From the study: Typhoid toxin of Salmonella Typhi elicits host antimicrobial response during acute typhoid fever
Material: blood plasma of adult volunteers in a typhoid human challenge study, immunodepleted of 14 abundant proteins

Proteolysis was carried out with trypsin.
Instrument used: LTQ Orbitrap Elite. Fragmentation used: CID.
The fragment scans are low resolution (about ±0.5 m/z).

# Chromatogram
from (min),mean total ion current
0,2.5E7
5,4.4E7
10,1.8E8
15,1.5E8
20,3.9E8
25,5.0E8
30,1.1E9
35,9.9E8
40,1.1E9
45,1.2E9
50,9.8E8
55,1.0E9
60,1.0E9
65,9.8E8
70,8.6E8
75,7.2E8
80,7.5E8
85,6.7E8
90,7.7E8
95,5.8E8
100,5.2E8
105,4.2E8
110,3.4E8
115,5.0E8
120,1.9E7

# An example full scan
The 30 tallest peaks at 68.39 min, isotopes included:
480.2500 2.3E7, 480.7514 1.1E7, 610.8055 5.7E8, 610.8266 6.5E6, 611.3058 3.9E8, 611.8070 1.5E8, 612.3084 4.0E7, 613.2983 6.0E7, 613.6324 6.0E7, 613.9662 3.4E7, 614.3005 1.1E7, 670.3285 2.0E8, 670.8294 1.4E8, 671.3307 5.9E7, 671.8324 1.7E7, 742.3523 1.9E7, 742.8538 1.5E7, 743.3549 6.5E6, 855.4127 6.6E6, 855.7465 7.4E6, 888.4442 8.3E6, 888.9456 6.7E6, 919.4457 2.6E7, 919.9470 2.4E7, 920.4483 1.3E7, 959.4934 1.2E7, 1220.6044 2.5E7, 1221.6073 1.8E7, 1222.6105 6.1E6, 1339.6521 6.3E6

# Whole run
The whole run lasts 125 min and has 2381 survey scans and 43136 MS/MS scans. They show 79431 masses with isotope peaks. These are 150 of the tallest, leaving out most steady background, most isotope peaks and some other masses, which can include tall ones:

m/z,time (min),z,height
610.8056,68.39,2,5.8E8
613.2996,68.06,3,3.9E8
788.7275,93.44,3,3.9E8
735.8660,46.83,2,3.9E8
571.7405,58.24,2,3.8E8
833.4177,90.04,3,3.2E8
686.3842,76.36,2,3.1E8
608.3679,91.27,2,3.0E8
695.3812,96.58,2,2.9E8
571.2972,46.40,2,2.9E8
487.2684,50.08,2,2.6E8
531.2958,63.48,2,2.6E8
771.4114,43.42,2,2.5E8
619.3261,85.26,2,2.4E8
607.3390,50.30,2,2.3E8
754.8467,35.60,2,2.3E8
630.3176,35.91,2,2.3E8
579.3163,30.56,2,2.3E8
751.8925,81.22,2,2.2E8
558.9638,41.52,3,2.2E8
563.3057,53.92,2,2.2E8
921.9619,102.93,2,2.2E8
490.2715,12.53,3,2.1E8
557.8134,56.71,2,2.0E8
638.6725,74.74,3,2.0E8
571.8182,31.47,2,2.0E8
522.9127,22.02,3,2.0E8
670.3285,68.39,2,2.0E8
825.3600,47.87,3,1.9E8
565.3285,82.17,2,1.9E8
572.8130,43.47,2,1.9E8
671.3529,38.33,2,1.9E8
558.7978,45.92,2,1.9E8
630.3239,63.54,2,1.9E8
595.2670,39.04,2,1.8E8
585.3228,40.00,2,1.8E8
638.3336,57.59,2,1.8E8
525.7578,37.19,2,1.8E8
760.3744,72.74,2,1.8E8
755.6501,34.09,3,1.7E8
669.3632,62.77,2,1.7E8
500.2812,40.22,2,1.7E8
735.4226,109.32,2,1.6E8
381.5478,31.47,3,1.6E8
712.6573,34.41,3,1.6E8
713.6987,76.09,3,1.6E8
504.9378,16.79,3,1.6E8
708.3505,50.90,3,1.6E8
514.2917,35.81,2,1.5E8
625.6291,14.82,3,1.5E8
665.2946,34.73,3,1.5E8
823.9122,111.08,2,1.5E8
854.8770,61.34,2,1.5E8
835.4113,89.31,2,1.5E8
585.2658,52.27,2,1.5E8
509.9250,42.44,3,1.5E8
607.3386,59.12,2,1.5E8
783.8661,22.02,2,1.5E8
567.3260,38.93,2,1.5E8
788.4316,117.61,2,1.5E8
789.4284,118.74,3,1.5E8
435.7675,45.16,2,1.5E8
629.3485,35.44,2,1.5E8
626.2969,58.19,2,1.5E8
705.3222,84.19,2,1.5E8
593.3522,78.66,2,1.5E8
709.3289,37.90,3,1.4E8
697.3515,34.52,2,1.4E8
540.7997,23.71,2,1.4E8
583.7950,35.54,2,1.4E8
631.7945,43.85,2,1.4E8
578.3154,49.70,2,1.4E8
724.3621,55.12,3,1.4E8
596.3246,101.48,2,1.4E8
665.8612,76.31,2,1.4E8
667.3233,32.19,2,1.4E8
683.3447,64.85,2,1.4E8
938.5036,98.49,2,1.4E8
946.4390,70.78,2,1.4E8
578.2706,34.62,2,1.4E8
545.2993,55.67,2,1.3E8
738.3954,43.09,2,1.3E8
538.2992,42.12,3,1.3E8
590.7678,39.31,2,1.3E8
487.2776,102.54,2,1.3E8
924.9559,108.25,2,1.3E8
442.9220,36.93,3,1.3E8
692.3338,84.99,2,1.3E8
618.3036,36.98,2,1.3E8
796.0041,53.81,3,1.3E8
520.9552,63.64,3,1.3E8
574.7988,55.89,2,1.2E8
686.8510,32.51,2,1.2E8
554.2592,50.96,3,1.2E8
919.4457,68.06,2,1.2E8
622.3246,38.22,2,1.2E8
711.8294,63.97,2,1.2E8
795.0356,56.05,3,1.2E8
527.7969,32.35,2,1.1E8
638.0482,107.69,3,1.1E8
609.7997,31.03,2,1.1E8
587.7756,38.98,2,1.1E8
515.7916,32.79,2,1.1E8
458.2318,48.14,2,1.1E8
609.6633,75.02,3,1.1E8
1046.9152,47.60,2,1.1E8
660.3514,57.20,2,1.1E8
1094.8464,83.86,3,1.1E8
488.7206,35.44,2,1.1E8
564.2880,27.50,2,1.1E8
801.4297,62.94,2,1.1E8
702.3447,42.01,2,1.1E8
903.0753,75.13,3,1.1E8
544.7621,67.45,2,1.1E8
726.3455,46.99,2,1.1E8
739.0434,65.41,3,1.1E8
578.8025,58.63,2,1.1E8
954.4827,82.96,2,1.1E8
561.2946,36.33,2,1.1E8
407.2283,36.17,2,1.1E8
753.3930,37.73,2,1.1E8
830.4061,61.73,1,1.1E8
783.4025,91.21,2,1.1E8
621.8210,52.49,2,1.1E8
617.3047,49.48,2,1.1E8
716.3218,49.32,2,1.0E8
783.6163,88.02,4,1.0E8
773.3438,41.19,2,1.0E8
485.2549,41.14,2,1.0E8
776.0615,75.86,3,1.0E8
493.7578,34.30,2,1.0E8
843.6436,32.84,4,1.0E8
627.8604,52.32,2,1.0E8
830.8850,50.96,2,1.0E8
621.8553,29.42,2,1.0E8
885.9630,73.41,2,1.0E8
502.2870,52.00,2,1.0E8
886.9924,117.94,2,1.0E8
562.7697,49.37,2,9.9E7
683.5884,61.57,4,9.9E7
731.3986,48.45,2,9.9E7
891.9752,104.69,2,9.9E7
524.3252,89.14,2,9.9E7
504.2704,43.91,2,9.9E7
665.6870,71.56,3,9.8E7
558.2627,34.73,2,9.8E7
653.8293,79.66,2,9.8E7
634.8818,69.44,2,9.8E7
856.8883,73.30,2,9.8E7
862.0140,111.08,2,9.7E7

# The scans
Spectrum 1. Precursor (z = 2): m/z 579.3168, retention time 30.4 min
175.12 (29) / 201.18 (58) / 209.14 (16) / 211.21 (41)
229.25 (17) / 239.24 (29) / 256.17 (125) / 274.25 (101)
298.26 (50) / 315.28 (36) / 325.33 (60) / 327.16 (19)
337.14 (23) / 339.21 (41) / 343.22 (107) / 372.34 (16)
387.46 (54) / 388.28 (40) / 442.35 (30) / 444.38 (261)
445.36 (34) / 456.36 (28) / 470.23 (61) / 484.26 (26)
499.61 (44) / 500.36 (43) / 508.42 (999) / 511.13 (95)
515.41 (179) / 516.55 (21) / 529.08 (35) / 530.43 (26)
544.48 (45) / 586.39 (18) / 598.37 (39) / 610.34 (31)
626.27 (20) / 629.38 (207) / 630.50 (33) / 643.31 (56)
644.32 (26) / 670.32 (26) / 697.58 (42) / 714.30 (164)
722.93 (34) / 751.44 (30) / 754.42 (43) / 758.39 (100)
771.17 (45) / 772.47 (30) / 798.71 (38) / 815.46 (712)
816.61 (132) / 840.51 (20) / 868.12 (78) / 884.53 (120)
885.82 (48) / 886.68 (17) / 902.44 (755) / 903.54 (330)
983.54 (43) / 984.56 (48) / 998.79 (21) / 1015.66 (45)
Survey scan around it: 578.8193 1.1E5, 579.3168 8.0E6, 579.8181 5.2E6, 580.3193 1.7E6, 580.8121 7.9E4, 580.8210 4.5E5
Peak annotations:
ion	m/z
y1	175.12
y2	274.25
y4	444.38
y5	515.41
y6	629.38
y7	758.39
y8	815.46
y9	902.44
y10	1015.66
y10^2	508.42
b3	256.17
b4	343.22
b7	643.31
b8	714.30
b10	884.53
b11	983.54
b4-H2O	325.33
b6-H2O	511.13
b7-NH3	626.27
b9-NH3	754.42
y4 isotope	445.36
y5 isotope	516.55
y6 isotope	630.50
b7 isotope	644.32
y8 isotope	816.61
y9 isotope	903.54
Sequence: AAISGENAGLVR 0.99
Source protein: Inter-alpha-trypsin inhibitor heavy chain H1 (ITIH1, P19827)

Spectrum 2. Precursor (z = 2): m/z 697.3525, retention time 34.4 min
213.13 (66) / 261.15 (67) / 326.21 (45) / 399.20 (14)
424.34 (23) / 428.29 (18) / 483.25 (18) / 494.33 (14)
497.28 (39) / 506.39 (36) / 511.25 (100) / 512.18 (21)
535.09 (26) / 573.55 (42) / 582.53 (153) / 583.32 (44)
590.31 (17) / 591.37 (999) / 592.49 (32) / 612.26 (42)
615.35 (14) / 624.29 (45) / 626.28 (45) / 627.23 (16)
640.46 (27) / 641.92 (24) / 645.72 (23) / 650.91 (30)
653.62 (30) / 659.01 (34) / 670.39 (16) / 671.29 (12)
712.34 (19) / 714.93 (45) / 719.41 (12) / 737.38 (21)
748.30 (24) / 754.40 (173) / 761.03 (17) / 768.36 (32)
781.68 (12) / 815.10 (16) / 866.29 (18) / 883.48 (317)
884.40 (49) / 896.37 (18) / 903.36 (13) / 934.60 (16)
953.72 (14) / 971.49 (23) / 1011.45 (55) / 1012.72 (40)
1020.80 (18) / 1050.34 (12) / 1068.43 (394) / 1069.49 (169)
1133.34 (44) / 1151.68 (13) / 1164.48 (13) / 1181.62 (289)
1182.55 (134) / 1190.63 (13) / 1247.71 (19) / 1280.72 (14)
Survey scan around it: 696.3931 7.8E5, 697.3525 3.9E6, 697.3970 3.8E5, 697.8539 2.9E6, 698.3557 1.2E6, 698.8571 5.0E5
Peak annotations:
ion	m/z
y3	261.15
y4	424.34
y5	511.25
y6	626.28
y7	754.40
y9	1011.45
y9^2	506.39
y10	1068.43
y11	1181.62
y11^2	591.37
b2	213.13
b3	326.21
b6	640.46
b7	768.36
y7-NH3	737.38
y9-H2O^2	497.28
y11-H2O^2	582.53
b8 or y8	883.48
y5 isotope	512.18
y6 isotope	627.23
y10 isotope	1069.49
y11 isotope	1182.55
Sequence: IVLGQEQDSYGGK 0.99
Source protein: Serum amyloid P-component (APCS, P02743)

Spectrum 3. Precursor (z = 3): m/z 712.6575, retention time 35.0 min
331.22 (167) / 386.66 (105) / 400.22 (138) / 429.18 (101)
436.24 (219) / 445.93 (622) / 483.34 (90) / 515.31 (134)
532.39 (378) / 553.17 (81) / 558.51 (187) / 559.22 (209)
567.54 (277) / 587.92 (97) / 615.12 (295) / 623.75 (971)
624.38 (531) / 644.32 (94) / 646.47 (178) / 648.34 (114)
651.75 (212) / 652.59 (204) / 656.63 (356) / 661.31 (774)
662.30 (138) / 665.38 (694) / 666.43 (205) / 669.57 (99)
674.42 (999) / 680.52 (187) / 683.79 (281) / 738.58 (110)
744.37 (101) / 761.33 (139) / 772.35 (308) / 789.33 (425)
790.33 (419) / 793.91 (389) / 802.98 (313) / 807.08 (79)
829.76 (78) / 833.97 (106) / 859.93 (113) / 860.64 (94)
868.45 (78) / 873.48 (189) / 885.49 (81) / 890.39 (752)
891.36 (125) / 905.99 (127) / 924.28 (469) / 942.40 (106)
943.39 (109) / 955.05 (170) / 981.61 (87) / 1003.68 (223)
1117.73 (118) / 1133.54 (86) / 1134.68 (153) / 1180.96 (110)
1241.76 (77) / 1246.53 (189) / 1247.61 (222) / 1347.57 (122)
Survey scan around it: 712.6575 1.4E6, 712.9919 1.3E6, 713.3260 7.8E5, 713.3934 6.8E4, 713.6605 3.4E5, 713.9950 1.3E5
Peak annotations:
ion	m/z
y4	532.39
y5	661.31
y6	789.33
y9^2	559.22
b4	436.24
b6	646.47
b7	761.33
b10	1133.54
b10^2	567.54
b12	1347.57
b12^2	674.42
b13^2	738.58
b14^2	802.98
b15^2	859.93
b16^2	924.28
b17^2	981.61
y3-H2O	400.22
y5-NH3	644.32
y6-NH3	772.35
y15-H2O^2	885.49
b7-NH3	744.37
b12-H2O^2	665.38
b3-H2O or y5^2	331.22
b8^2 or y7^2	445.93
b5-H2O or y4-NH3	515.31
y10^2 or b11^2	623.75
b8-NH3 or y7-NH3	873.48
y7 or b8	890.39
y10 or b11	1246.53
y5 isotope	662.30
Sequence: HPNSPLDEENLTQENQDR 0.99
Source protein: Alpha-1-antichymotrypsin (SERPINA3, P01011)

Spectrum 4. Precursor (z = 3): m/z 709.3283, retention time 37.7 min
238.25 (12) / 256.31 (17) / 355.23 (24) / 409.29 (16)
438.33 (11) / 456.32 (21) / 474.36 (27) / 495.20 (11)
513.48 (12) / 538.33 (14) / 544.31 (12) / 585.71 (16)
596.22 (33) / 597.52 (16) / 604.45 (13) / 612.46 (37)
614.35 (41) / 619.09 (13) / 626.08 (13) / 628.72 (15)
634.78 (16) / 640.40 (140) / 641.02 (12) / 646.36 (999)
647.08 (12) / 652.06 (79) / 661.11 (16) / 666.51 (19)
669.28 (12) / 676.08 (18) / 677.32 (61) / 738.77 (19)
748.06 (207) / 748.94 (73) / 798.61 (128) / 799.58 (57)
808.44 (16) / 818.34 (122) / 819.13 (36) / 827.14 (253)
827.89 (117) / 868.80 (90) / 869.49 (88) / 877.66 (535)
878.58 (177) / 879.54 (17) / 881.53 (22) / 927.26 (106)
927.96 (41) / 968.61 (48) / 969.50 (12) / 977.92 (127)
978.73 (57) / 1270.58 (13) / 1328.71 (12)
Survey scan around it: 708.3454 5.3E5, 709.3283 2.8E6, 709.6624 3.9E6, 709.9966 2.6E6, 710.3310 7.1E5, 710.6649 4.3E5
Peak annotations:
ion	m/z
y12^2	748.06
y13^2	798.61
y14^2	827.14
y15^2	877.66
y16^2	927.26
y17^2	977.92
y17^3	652.06
b5	474.36
y17-H2O^2	968.61
b4-H2O	355.23
b5-H2O	456.32
b7-H2O	614.35
y17-H2O^3 or y17-NH3^3	646.36
y14-NH3^2 or y14-H2O^2	818.34
y15-H2O^2 or y15-NH3^2	868.80
Sequence: ATTVTGTPC(+57.02)QDWAAQEPHR 0.99
Source protein: Plasminogen (PLG, P00747)

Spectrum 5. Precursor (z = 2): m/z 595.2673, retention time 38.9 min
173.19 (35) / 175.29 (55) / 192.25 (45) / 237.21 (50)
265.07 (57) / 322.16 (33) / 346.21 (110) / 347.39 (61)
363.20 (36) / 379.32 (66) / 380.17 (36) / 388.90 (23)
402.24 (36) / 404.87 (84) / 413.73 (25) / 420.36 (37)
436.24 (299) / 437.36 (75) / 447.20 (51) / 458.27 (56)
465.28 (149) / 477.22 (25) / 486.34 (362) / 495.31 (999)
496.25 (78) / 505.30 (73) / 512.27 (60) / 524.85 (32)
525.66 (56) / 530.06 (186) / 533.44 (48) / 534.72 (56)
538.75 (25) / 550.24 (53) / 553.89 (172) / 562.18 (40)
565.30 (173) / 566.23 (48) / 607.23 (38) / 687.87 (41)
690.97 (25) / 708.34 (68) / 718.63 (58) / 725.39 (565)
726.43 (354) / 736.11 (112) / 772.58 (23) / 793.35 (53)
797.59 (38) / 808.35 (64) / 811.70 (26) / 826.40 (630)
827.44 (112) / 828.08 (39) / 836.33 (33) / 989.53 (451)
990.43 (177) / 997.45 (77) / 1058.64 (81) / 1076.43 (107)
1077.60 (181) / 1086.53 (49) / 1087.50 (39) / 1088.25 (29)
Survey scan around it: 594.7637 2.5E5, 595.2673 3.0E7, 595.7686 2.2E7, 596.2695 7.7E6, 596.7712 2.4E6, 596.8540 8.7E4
Peak annotations:
ion	m/z
y1	175.29
y2	322.16
y3	379.32
y4	436.24
y5	565.30
y6	725.39
y6^2	363.20
y7	826.40
y7^2	413.73
y8	989.53
y8^2	495.31
y9	1076.43
y9^2	538.75
b4	465.28
y6-NH3	708.34
y7-H2O	808.35
y7-H2O^2	404.87
y8-H2O^2	486.34
y9-H2O^2	530.06
b3-H2O	346.21
b4-H2O	447.20
b5-H2O	607.23
b7-H2O	793.35
b9-H2O	997.45
a2	173.19
y5 isotope	566.23
y7 isotope	827.44
y8 isotope	990.43
Sequence: LSYTC(+57.02)EGGFR 0.99
Source protein: Complement factor H (CFH, P08603)

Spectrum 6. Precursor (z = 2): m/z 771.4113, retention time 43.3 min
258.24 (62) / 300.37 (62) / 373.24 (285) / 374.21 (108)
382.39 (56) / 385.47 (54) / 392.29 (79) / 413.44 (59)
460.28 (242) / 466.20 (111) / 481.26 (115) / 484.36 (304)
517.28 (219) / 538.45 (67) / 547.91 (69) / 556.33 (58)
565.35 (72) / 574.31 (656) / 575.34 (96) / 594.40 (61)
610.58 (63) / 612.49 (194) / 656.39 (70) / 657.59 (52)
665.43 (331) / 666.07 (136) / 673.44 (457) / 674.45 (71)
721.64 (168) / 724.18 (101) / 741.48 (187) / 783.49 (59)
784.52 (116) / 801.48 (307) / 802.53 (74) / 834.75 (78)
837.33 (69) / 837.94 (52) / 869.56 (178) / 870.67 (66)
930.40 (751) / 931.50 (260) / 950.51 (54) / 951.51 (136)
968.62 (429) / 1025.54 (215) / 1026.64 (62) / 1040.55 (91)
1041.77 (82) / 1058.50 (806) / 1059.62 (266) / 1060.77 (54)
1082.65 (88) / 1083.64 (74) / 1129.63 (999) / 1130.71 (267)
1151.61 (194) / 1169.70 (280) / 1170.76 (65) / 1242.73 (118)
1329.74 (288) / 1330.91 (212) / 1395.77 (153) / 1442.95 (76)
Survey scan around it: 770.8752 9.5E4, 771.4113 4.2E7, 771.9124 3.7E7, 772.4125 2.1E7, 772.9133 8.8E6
Peak annotations:
ion	m/z
y3	373.24
y4	460.28
y5	517.28
y6	574.31
y7	673.44
y8	801.48
y9	930.40
y10	1058.50
y11	1129.63
y11^2	565.35
y12	1242.73
y13	1329.74
y13^2	665.43
y14	1442.95
b3	300.37
b4	413.44
b5	484.36
b6	612.49
b7	741.48
b8	869.56
b9	968.62
b10	1025.54
b11	1082.65
b12	1169.70
b14	1395.77
y2-H2O	258.24
y8-H2O	783.49
y8-NH3	784.52
y8-H2O^2	392.29
y10-H2O	1040.55
b6-H2O	594.40
b9-H2O	950.51
b9-NH3	951.51
b12-H2O	1151.61
a4	385.47
y6 isotope	575.34
y7 isotope	674.45
y8 isotope	802.53
b8 isotope	870.67
y9 isotope	931.50
b10 isotope	1026.64
y10 isotope	1059.62
b11 isotope	1083.64
y11 isotope	1130.71
b12 isotope	1170.76
y13 isotope	1330.91
Sequence: VLSLAQEQVGGSPEK 0.99
Source protein: Complement C4-B (C4B, P0C0L5) (or a close relative)

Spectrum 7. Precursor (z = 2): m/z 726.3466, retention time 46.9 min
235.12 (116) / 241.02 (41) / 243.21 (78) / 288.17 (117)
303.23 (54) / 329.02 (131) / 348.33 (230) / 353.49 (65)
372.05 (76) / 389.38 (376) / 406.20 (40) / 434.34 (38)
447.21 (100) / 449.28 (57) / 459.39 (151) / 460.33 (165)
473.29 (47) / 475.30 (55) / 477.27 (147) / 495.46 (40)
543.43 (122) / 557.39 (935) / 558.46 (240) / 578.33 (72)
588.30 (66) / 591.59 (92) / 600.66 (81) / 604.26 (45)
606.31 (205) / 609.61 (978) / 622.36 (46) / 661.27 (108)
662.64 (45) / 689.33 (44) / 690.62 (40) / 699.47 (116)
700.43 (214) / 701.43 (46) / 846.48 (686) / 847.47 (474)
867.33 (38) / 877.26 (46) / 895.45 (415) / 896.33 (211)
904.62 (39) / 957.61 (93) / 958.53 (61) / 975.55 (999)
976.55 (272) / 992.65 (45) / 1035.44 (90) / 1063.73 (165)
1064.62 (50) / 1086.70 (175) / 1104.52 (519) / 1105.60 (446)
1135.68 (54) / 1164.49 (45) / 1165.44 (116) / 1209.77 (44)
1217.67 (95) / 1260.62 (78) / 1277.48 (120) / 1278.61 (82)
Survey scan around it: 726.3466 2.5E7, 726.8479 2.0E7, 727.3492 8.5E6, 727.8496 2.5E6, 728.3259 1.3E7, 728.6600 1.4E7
Peak annotations:
ion	m/z
y2	288.17
y3	389.38
y4	460.33
y5	557.39
y7	846.48
y8	975.55
y9	1104.52
y10	1217.67
y10^2	609.61
b2	235.12
b3	348.33
b4	477.27
b5	606.31
b7	895.45
b10	1164.49
b11	1277.48
y6-H2O	699.47
y6-NH3	700.43
b4-H2O	459.39
b5-H2O	588.30
b11-NH3	1260.62
a4	449.28
a5	578.33
a7	867.33
y5 isotope	558.46
y6-NH3 isotope	701.43
y7 isotope	847.47
b7 isotope	896.33
y8 isotope	976.55
y9 isotope	1105.60
b11 isotope	1278.61
Sequence: AYLEEEC(+57.02)PATLR 0.99
Source protein: Zinc-alpha-2-glycoprotein (AZGP1, P25311)

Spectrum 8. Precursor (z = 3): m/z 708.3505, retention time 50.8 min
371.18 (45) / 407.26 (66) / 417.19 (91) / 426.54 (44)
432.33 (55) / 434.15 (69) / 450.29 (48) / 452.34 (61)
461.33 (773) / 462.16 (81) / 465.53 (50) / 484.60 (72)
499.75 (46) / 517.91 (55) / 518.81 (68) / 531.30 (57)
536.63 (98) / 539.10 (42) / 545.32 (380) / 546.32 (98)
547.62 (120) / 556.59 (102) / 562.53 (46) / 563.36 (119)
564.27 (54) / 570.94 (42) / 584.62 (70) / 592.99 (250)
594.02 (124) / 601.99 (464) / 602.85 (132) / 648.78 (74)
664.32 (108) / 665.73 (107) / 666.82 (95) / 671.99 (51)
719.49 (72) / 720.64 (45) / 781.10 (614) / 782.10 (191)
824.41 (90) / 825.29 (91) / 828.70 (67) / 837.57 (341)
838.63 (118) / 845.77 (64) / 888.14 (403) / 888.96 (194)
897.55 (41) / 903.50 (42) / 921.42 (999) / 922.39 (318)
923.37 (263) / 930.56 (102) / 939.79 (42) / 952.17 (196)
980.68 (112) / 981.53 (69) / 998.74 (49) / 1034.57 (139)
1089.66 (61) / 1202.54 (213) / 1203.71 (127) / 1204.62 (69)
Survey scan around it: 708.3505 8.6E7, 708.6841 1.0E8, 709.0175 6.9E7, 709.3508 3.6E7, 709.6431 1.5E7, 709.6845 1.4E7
Peak annotations:
ion	m/z
y6	664.32
y7	824.41
y8	921.42
y8^2	461.33
y9	1034.57
y9^2	517.91
y14^2	837.57
y15^2	888.14
y16^2	952.17
y17^2	980.68
b4	450.29
b6	719.49
b9	1089.66
b10	1202.54
b10^2	601.99
y4-NH3	417.19
y8-H2O	903.50
b9^2 or b5-H2O	545.32
y5 or b5	563.36
y13^2 or b13^2	781.10
y8 isotope	922.39
b10 isotope	1203.71
Sequence: YGQTIRPIC(+57.02)LPC(+57.02)TEGTTR 0.99
Source protein: Complement factor B (CFB, P00751)

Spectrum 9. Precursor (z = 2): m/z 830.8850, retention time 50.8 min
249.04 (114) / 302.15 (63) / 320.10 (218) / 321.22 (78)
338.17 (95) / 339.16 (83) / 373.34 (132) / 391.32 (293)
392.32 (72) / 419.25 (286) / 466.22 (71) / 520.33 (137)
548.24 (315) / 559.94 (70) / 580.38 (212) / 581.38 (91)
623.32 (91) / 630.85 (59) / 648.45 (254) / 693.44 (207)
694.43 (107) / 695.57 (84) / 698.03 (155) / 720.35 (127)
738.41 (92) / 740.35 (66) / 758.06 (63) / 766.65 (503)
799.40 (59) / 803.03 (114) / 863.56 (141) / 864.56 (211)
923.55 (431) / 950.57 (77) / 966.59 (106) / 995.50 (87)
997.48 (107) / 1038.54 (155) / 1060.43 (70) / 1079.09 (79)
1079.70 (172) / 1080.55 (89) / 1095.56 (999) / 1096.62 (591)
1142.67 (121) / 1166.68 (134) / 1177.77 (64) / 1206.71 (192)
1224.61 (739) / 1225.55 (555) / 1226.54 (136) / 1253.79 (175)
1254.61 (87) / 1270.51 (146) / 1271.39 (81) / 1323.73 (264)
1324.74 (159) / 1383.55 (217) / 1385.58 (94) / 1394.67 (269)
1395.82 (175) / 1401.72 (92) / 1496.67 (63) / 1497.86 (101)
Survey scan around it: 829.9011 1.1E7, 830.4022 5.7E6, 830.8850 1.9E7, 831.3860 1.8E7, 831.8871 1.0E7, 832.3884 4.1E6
Peak annotations:
ion	m/z
y3	373.34
y5	648.45
y7	923.55
y8	1038.54
y9	1095.56
y10	1224.61
y11	1323.73
y12	1394.67
y12^2	698.03
y13^2	766.65
b3	338.17
b6	623.32
b7	738.41
b12	1401.72
b3-H2O	320.10
b4-H2O	419.25
b7-H2O	720.35
b11-H2O	1270.51
b12-H2O	1383.55
b13-H2O	1496.67
b5-H2O or y9^2	548.24
y9 isotope	1096.62
y10 isotope	1225.55
b11-H2O isotope	1271.39
y11 isotope	1324.74
y12 isotope	1395.82
Sequence: EHAVEGDC(+57.02)DFQLLK 0.99
Source protein: Alpha-2-HS-glycoprotein (AHSG, P02765)

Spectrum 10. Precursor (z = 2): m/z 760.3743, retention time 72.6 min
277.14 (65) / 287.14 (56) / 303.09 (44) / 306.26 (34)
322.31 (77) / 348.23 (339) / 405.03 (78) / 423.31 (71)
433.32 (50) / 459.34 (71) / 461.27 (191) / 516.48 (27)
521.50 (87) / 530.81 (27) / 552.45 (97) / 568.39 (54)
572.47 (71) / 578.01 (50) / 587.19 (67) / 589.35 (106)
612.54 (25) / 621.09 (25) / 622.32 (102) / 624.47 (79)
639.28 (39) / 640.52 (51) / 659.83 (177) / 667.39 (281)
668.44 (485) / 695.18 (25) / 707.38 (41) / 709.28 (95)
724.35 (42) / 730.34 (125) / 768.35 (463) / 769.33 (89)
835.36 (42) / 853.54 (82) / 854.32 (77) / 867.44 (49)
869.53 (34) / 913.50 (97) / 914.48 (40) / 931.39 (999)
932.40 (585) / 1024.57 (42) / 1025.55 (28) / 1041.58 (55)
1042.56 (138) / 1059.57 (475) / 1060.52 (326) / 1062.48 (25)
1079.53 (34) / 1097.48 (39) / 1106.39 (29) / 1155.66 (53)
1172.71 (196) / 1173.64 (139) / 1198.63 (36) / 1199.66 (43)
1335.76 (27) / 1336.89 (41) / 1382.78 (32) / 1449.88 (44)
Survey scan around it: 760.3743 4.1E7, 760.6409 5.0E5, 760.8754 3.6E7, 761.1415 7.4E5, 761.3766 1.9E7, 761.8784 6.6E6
Peak annotations:
ion	m/z
y2	322.31
y3	423.31
y4	552.45
y5	667.39
y6	768.35
y7	931.39
y8	1059.57
y9	1172.71
y10	1335.76
y10^2	668.44
b3	348.23
b4	461.27
b5	589.35
b7	853.54
b9	1097.48
b10	1198.63
y7-H2O	913.50
y8-H2O	1041.58
y8-NH3	1042.56
y8-H2O^2	521.50
y9-NH3	1155.66
b5-NH3	572.47
b7-H2O	835.36
b9-H2O	1079.53
a4	433.32
y6 isotope	769.33
y7 isotope	932.40
y8 isotope	1060.52
y9 isotope	1173.64
Sequence: ALYLQYTDETFR 0.99
Source protein: Ceruloplasmin (CP, P00450)

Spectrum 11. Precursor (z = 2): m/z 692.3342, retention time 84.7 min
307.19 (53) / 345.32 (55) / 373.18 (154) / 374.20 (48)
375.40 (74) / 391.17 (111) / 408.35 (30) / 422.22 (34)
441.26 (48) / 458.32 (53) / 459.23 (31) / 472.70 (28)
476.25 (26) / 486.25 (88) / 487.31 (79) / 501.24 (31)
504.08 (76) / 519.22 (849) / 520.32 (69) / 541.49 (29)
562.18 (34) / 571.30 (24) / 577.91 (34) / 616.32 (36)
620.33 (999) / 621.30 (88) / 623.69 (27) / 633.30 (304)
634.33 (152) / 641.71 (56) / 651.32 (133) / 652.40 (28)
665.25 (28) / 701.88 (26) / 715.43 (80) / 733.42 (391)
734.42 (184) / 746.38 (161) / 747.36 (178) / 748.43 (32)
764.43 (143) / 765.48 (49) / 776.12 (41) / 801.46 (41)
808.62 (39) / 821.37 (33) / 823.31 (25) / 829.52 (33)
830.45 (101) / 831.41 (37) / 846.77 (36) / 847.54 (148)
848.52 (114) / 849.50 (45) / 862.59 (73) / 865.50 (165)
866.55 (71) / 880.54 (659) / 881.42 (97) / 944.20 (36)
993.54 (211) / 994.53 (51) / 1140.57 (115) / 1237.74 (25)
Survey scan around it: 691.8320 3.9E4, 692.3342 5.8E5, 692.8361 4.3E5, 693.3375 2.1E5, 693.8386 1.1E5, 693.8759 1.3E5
Peak annotations:
ion	m/z
y2	307.19
y3	422.22
y4	519.22
y5	620.33
y6	733.42
y7	880.54
y8	993.54
y9	1140.57
b3	391.17
b5	651.32
b6	764.43
b7	865.50
y4-H2O	501.24
y6-H2O	715.43
b3-H2O	373.18
b4-H2O	486.25
b5-H2O	633.30
b6-H2O	746.38
b6-NH3	747.36
b7-H2O	847.54
a4	476.25
y4 isotope	520.32
y5 isotope	621.30
b5 isotope	652.40
y6 isotope	734.42
b6-NH3 isotope	748.43
b6 isotope	765.48
b7 isotope	866.55
y7 isotope	881.42
y8 isotope	994.53
Sequence: ENFLFLTPDC(+57.02)K 0.99
Source protein: Kininogen-1 (KNG1, P01042)

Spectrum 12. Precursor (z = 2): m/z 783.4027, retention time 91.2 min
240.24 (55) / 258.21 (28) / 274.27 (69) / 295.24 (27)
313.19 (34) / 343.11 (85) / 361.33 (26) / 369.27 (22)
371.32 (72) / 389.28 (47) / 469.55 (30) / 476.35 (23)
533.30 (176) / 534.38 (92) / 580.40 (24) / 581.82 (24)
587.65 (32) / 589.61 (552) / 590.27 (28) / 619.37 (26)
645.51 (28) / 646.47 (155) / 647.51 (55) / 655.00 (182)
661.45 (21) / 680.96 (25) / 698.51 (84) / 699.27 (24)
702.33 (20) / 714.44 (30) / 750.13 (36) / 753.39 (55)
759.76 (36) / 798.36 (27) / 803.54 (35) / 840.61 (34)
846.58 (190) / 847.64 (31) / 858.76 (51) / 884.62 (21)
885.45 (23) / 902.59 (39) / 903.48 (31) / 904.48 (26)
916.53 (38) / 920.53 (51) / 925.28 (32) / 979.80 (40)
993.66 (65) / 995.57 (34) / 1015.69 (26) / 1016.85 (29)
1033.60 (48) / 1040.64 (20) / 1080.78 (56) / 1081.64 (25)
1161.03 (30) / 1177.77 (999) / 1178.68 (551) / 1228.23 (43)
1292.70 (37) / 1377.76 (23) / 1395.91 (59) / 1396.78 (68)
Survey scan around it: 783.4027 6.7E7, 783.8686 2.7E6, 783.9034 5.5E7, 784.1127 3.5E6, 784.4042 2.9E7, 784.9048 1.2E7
Peak annotations:
ion	m/z
y2	274.27
y4	476.35
y5	533.30
y6	646.47
y8	846.58
y9	993.66
y10	1080.78
y11	1177.77
y11^2	589.61
y12^2	655.00
y13	1395.91
y13^2	698.51
b3	258.21
b9	920.53
b10	1033.60
b13	1292.70
y13-H2O	1377.76
b3-H2O	240.24
b7-H2O	702.33
b9-H2O	902.59
b10-H2O	1015.69
a4	361.33
y6 isotope	647.51
y8 isotope	847.64
y10 isotope	1081.64
y11 isotope	1178.68
Sequence: AVSMPSFSILGSDVR 0.99
Source protein: Apolipoprotein B-100 (APOB, P04114)

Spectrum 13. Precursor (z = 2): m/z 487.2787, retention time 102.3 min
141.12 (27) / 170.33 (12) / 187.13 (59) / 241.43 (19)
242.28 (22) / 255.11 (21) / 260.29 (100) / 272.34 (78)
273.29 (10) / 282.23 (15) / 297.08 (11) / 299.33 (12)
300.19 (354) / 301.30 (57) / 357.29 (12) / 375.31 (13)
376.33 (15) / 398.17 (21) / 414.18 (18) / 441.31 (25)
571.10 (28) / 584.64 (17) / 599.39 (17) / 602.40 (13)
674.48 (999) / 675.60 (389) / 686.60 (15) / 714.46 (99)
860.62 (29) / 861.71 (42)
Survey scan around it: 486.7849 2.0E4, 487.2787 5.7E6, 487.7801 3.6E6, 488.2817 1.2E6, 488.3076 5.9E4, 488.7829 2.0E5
Peak annotations:
ion	m/z
y2	260.29
y3	375.31
y5	674.48
y6	860.62
b2	300.19
b4	599.39
b5	714.46
y2-H2O	242.28
b2-H2O	282.23
a2	272.34
y5 isotope	675.60
Sequence: LWWLDLK 0.95
Source protein: Hemopexin (HPX, P02790)

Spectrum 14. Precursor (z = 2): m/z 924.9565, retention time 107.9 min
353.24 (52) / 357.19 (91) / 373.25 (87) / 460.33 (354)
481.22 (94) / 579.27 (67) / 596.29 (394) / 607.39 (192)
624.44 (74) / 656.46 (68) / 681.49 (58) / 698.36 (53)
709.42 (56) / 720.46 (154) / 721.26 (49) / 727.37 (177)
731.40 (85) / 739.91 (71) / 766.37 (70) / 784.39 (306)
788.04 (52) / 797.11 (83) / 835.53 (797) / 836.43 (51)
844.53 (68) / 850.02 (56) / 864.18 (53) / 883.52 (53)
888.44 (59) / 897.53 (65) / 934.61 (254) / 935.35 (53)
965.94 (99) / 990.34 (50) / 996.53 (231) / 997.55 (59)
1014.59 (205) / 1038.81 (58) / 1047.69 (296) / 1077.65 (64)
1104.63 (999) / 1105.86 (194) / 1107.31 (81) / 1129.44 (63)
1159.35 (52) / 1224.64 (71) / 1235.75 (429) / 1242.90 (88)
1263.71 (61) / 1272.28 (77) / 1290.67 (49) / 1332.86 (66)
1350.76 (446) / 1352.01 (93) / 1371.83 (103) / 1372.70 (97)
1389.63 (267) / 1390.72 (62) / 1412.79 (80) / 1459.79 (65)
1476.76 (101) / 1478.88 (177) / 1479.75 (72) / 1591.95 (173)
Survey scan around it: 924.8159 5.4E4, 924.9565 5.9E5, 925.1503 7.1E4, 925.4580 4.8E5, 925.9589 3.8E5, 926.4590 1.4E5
Peak annotations:
ion	m/z
y3	373.25
y4	460.33
y5	607.39
y6	720.46
y7	835.53
y8	934.61
y9	1047.69
y10	1104.63
y11	1235.75
y12	1350.76
y13	1478.88
y13^2	739.91
y14	1591.95
b9	1014.59
b12	1389.63
b13	1476.76
y12-H2O	1332.86
b3-H2O	353.24
b4-H2O	481.22
b5-H2O	596.29
b6-H2O	727.37
b7-H2O	784.39
b8-H2O	897.53
b9-H2O	996.53
b11-H2O	1224.64
b12-H2O	1371.83
b13-NH3	1459.79
y6 isotope	721.26
y7 isotope	836.43
b12 isotope	1390.72
y13 isotope	1479.75
Sequence: EQLQDMGLVDLFSPEK 0.99
Source protein: Antithrombin-III (SERPINC1, P01008)

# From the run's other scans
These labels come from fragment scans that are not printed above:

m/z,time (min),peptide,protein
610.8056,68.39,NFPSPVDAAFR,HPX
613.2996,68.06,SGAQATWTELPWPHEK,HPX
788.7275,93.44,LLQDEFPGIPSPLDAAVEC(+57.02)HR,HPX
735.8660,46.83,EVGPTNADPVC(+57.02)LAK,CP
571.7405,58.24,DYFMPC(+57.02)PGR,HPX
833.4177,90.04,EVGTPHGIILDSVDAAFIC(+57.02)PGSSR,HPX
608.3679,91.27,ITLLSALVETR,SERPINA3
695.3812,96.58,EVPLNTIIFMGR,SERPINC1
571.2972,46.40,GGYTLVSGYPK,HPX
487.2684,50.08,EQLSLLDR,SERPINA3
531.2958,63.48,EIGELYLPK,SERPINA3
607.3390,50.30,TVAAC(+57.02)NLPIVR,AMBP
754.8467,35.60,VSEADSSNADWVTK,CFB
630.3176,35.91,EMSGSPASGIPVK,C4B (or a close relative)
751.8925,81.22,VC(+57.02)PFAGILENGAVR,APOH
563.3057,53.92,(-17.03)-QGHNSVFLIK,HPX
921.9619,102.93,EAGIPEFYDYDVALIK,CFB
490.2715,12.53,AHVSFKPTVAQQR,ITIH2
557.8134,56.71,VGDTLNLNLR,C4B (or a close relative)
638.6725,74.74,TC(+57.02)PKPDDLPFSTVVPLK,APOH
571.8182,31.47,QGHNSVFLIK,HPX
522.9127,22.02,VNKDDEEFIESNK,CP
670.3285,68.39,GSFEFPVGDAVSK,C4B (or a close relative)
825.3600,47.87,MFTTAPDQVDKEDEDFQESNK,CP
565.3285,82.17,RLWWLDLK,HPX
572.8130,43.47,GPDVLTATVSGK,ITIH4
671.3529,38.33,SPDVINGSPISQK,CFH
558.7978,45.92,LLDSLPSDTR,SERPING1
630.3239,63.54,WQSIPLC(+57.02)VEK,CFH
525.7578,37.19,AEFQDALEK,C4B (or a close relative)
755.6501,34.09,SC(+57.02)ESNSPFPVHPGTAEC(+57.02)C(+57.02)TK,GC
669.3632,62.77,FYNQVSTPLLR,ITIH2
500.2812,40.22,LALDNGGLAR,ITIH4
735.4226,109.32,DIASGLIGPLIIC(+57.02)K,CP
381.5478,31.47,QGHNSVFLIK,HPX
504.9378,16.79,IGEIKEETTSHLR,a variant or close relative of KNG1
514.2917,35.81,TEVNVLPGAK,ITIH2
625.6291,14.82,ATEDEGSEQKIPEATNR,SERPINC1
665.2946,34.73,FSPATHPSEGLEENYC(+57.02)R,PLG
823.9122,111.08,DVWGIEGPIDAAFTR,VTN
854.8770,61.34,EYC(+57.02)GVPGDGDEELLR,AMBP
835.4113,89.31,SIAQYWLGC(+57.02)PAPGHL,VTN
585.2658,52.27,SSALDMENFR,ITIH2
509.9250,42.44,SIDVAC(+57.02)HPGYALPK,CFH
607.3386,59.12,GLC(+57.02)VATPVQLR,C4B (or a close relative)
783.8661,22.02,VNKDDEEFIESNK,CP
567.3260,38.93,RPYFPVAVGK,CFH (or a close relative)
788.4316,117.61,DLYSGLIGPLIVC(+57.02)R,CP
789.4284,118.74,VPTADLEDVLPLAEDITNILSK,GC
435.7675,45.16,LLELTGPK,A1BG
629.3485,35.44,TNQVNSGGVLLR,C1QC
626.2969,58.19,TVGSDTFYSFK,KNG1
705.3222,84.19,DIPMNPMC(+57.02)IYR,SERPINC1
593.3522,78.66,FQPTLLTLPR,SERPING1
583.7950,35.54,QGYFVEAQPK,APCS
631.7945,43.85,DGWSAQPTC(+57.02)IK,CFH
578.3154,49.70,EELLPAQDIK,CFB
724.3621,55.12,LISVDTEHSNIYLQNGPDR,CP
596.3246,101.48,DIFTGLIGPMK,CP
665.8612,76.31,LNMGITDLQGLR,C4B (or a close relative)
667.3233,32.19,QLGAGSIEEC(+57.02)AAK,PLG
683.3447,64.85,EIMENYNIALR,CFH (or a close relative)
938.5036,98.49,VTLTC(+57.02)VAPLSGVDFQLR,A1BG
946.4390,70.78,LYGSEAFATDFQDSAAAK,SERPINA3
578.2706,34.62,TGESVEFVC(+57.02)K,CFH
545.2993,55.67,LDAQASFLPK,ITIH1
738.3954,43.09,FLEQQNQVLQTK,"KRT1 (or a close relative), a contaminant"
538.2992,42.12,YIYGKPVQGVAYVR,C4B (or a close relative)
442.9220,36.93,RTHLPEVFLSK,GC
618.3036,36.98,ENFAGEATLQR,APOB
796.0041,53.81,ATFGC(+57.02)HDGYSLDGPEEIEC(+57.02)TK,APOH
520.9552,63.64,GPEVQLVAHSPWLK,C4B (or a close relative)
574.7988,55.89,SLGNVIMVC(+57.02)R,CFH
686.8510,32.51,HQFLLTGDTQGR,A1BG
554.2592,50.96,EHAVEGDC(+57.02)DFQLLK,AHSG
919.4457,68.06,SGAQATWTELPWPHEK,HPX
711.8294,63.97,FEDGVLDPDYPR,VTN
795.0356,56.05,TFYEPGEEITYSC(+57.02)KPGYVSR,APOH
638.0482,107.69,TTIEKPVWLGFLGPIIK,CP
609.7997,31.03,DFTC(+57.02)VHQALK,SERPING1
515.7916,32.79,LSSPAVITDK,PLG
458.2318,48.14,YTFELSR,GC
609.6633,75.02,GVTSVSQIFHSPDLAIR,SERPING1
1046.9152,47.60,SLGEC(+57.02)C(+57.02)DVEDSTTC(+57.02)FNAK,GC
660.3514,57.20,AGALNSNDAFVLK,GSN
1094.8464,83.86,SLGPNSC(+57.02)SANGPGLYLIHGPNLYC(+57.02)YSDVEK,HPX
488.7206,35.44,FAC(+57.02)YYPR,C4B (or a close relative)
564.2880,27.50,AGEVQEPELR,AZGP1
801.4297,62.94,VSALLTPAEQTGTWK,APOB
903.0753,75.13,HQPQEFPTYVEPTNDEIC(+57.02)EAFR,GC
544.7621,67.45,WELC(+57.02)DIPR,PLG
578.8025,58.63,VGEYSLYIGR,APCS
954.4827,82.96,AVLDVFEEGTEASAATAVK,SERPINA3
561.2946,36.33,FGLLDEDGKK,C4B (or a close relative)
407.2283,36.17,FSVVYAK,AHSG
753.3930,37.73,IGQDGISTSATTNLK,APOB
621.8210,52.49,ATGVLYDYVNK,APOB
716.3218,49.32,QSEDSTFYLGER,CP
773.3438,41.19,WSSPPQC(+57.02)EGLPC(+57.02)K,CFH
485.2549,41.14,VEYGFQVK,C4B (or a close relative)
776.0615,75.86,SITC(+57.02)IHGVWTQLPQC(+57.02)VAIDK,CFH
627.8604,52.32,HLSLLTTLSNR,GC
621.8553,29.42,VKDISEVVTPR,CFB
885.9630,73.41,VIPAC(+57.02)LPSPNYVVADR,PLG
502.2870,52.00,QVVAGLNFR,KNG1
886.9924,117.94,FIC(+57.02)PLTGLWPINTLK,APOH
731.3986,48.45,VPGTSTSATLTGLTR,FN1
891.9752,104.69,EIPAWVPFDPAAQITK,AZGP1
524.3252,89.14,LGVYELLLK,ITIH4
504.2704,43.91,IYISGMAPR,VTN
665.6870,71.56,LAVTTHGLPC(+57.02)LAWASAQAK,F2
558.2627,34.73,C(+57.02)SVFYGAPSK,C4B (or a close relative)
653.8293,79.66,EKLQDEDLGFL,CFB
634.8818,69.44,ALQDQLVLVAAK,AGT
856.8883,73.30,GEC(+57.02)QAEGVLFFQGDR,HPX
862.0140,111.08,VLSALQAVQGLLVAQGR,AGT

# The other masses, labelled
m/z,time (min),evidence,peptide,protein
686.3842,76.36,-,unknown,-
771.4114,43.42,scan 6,VLSLAQEQVGGSPEK,C4B (or a close relative)
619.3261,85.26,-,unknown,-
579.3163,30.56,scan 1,AAISGENAGLVR,ITIH1
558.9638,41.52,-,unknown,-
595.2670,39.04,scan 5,LSYTC(+57.02)EGGFR,CFH
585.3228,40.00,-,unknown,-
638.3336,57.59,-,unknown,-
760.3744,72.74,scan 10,ALYLQYTDETFR,CP
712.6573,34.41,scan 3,HPNSPLDEENLTQENQDR,SERPINA3
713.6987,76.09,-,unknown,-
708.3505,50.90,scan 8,YGQTIRPIC(+57.02)LPC(+57.02)TEGTTR,CFB
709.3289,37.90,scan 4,ATTVTGTPC(+57.02)QDWAAQEPHR,PLG
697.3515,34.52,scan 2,IVLGQEQDSYGGK,APCS
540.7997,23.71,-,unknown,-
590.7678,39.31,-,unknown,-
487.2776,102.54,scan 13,LWWLDLK,HPX
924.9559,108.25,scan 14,EQLQDMGLVDLFSPEK,SERPINC1
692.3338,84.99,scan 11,ENFLFLTPDC(+57.02)K,KNG1
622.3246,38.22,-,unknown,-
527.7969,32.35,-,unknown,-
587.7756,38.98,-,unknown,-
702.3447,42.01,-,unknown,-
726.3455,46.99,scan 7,AYLEEEC(+57.02)PATLR,AZGP1
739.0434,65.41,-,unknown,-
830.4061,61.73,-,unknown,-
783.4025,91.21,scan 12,AVSMPSFSILGSDVR,APOB
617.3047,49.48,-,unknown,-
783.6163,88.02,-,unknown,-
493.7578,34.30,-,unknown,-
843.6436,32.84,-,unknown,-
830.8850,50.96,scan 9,EHAVEGDC(+57.02)DFQLLK,AHSG
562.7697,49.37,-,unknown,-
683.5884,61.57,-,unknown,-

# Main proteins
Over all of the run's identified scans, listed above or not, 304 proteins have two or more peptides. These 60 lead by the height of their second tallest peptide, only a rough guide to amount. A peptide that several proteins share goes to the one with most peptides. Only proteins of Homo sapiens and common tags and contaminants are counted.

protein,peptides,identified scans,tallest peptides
"Hemopexin (HPX, P02790)",77,361,5.8E8 4.6E8 3.9E8
"Alpha-1-antichymotrypsin (SERPINA3, P01011)",43,218,3.0E8 2.6E8 2.6E8
"Complement C4-B (C4B, P0C0L5)",134,426,2.5E8 2.3E8 2.0E8
"Complement factor B (CFB, P00751)",55,122,2.3E8 2.2E8 1.6E8
"Inter-alpha-trypsin inhibitor heavy chain H2 (ITIH2, P19823)",54,161,2.2E8 2.1E8 1.7E8
"Ceruloplasmin (CP, P00450)",110,423,3.9E8 2.0E8 1.9E8
"Beta-2-glycoprotein 1 (APOH, P02749)",40,125,2.2E8 2.0E8 1.3E8
"Complement factor H (CFH, P08603)",104,443,1.9E8 1.9E8 1.8E8
"Alpha-1B-glycoprotein (A1BG, P04217)",30,97,2.5E8 1.9E8 1.5E8
"Inter-alpha-trypsin inhibitor heavy chain H4 (ITIH4, Q14624)",61,199,1.9E8 1.7E8 9.9E7
"Antithrombin-III (SERPINC1, P01008)",45,247,2.9E8 1.5E8 1.5E8
"Vitamin D-binding protein (GC, P02774)",57,193,1.7E8 1.5E8 1.3E8
"Kininogen-1 (KNG1, P01042)",35,108,1.6E8 1.5E8 1.3E8
"Plasma protease C1 inhibitor (SERPING1, P05155)",25,76,1.9E8 1.5E8 1.1E8
"Protein AMBP (AMBP, P02760)",21,76,2.3E8 1.5E8 6.0E7
"Vitronectin (VTN, P04004)",23,61,1.7E8 1.5E8 1.5E8
"Plasminogen (PLG, P00747)",85,224,1.5E8 1.4E8 1.4E8
"Inter-alpha-trypsin inhibitor heavy chain H1 (ITIH1, P19827)",51,221,2.3E8 1.4E8 1.3E8
"Serum amyloid P-component (APCS, P02743)",10,20,1.4E8 1.4E8 1.1E8
"Alpha-2-HS-glycoprotein (AHSG, P02765)",22,106,1.2E8 1.2E8 1.1E8
"Apolipoprotein B-100 (APOB, P04114)",305,826,1.3E8 1.1E8 1.1E8
"Zinc-alpha-2-glycoprotein (AZGP1, P25311)",28,62,1.1E8 1.1E8 9.9E7
"Prothrombin (F2, P00734)",51,175,1.2E8 9.8E7 9.2E7
"Angiotensinogen (AGT, P01019)",20,41,9.8E7 9.7E7 7.4E7
"Complement C1q subcomponent subunit C (C1QC, P02747)",9,16,1.5E8 9.2E7 7.6E7
"Fibronectin (FN1, P02751)",112,286,9.9E7 8.4E7 6.4E7
"Heparin cofactor 2 (SERPIND1, P05546)",25,59,1.0E8 8.4E7 4.3E7
"Keratin, type II cytoskeletal 1 (KRT1, P04264), a common contaminant",41,84,1.3E8 7.4E7 7.1E7
"Complement component C9 (C9, P02748)",36,75,7.2E7 6.9E7 4.3E7
"Apolipoprotein A-IV (APOA4, P06727)",34,64,7.1E7 6.6E7 5.3E7
"Clusterin (CLU, P10909)",24,48,7.6E7 6.6E7 5.6E7
"Complement C1q subcomponent subunit B (C1QB, P02746)",10,44,9.0E7 6.4E7 5.5E7
"Gelsolin (GSN, P06396)",37,98,1.1E8 6.2E7 4.6E7
"Albumin (ALB, P02769, Bos taurus), a common contaminant",45,92,7.4E7 6.0E7 4.5E7
"Afamin (AFM, P43652)",36,67,7.1E7 5.7E7 4.4E7
"Complement C1s subcomponent (C1S, P09871)",35,81,5.9E7 4.9E7 3.9E7
"Haptoglobin (HP, P00738)",20,33,4.7E7 4.6E7 2.6E7
"Complement C5 (C5, P01031)",75,144,5.9E7 4.5E7 4.1E7
"Alpha-2-antiplasmin (SERPINF2, P08697)",29,59,5.9E7 4.4E7 3.1E7
"Retinol-binding protein 4 (RBP4, P02753)",17,67,7.1E7 4.2E7 3.4E7
"Complement factor I (CFI, P05156)",30,57,5.5E7 4.1E7 3.4E7
"Complement C1r subcomponent (C1R, P00736)",32,74,6.4E7 4.0E7 4.0E7
"Apolipoprotein E (APOE, P02649)",16,30,4.1E7 4.0E7 3.0E7
"Leucine-rich alpha-2-glycoprotein (LRG1, P02750)",14,33,6.7E7 3.9E7 3.2E7
"Keratin, type I cytoskeletal 10 (KRT10, P13645), a common contaminant",31,66,8.6E7 3.7E7 3.5E7
"Complement C4-A (C4A, P0C0L4)",5,10,3.9E7 3.6E7 2.2E6
"Complement component C8 gamma chain (C8G, P07360)",11,21,3.6E7 3.5E7 3.5E7
"C-reactive protein (CRP, P02741)",5,8,8.4E7 3.4E7 2.2E7
"C4b-binding protein alpha chain (C4BPA, P04003)",31,60,4.4E7 3.3E7 3.1E7
"Pigment epithelium-derived factor (SERPINF1, P36955)",15,21,4.5E7 3.3E7 3.0E7
"Histidine-rich glycoprotein (HRG, P04196)",20,40,5.7E7 3.1E7 2.5E7
"Complement factor H-related protein 1 (CFHR1, Q03591)",9,22,4.6E7 2.7E7 2.4E7
"Complement component C8 alpha chain (C8A, P07357)",21,53,5.8E7 2.6E7 2.5E7
"N-acetylmuramoyl-L-alanine amidase (PGLYRP2, Q96PD5)",27,43,4.0E7 2.6E7 1.8E7
"Complement component C8 beta chain (C8B, P07358)",31,69,2.9E7 2.5E7 2.4E7
"Inter-alpha-trypsin inhibitor heavy chain H3 (ITIH3, Q06033)",29,58,2.9E7 2.5E7 2.2E7
"Keratin, type I cytoskeletal 9 (KRT9, P35527), a common contaminant",35,69,2.6E7 2.4E7 2.0E7
"Plasma kallikrein (KLKB1, P03952)",25,33,2.4E7 2.4E7 2.0E7
"Complement component C6 (C6, P13671)",34,60,3.3E7 2.3E7 2.2E7
"Coagulation factor XII (F12, P00748)",17,29,3.1E7 2.2E7 1.5E7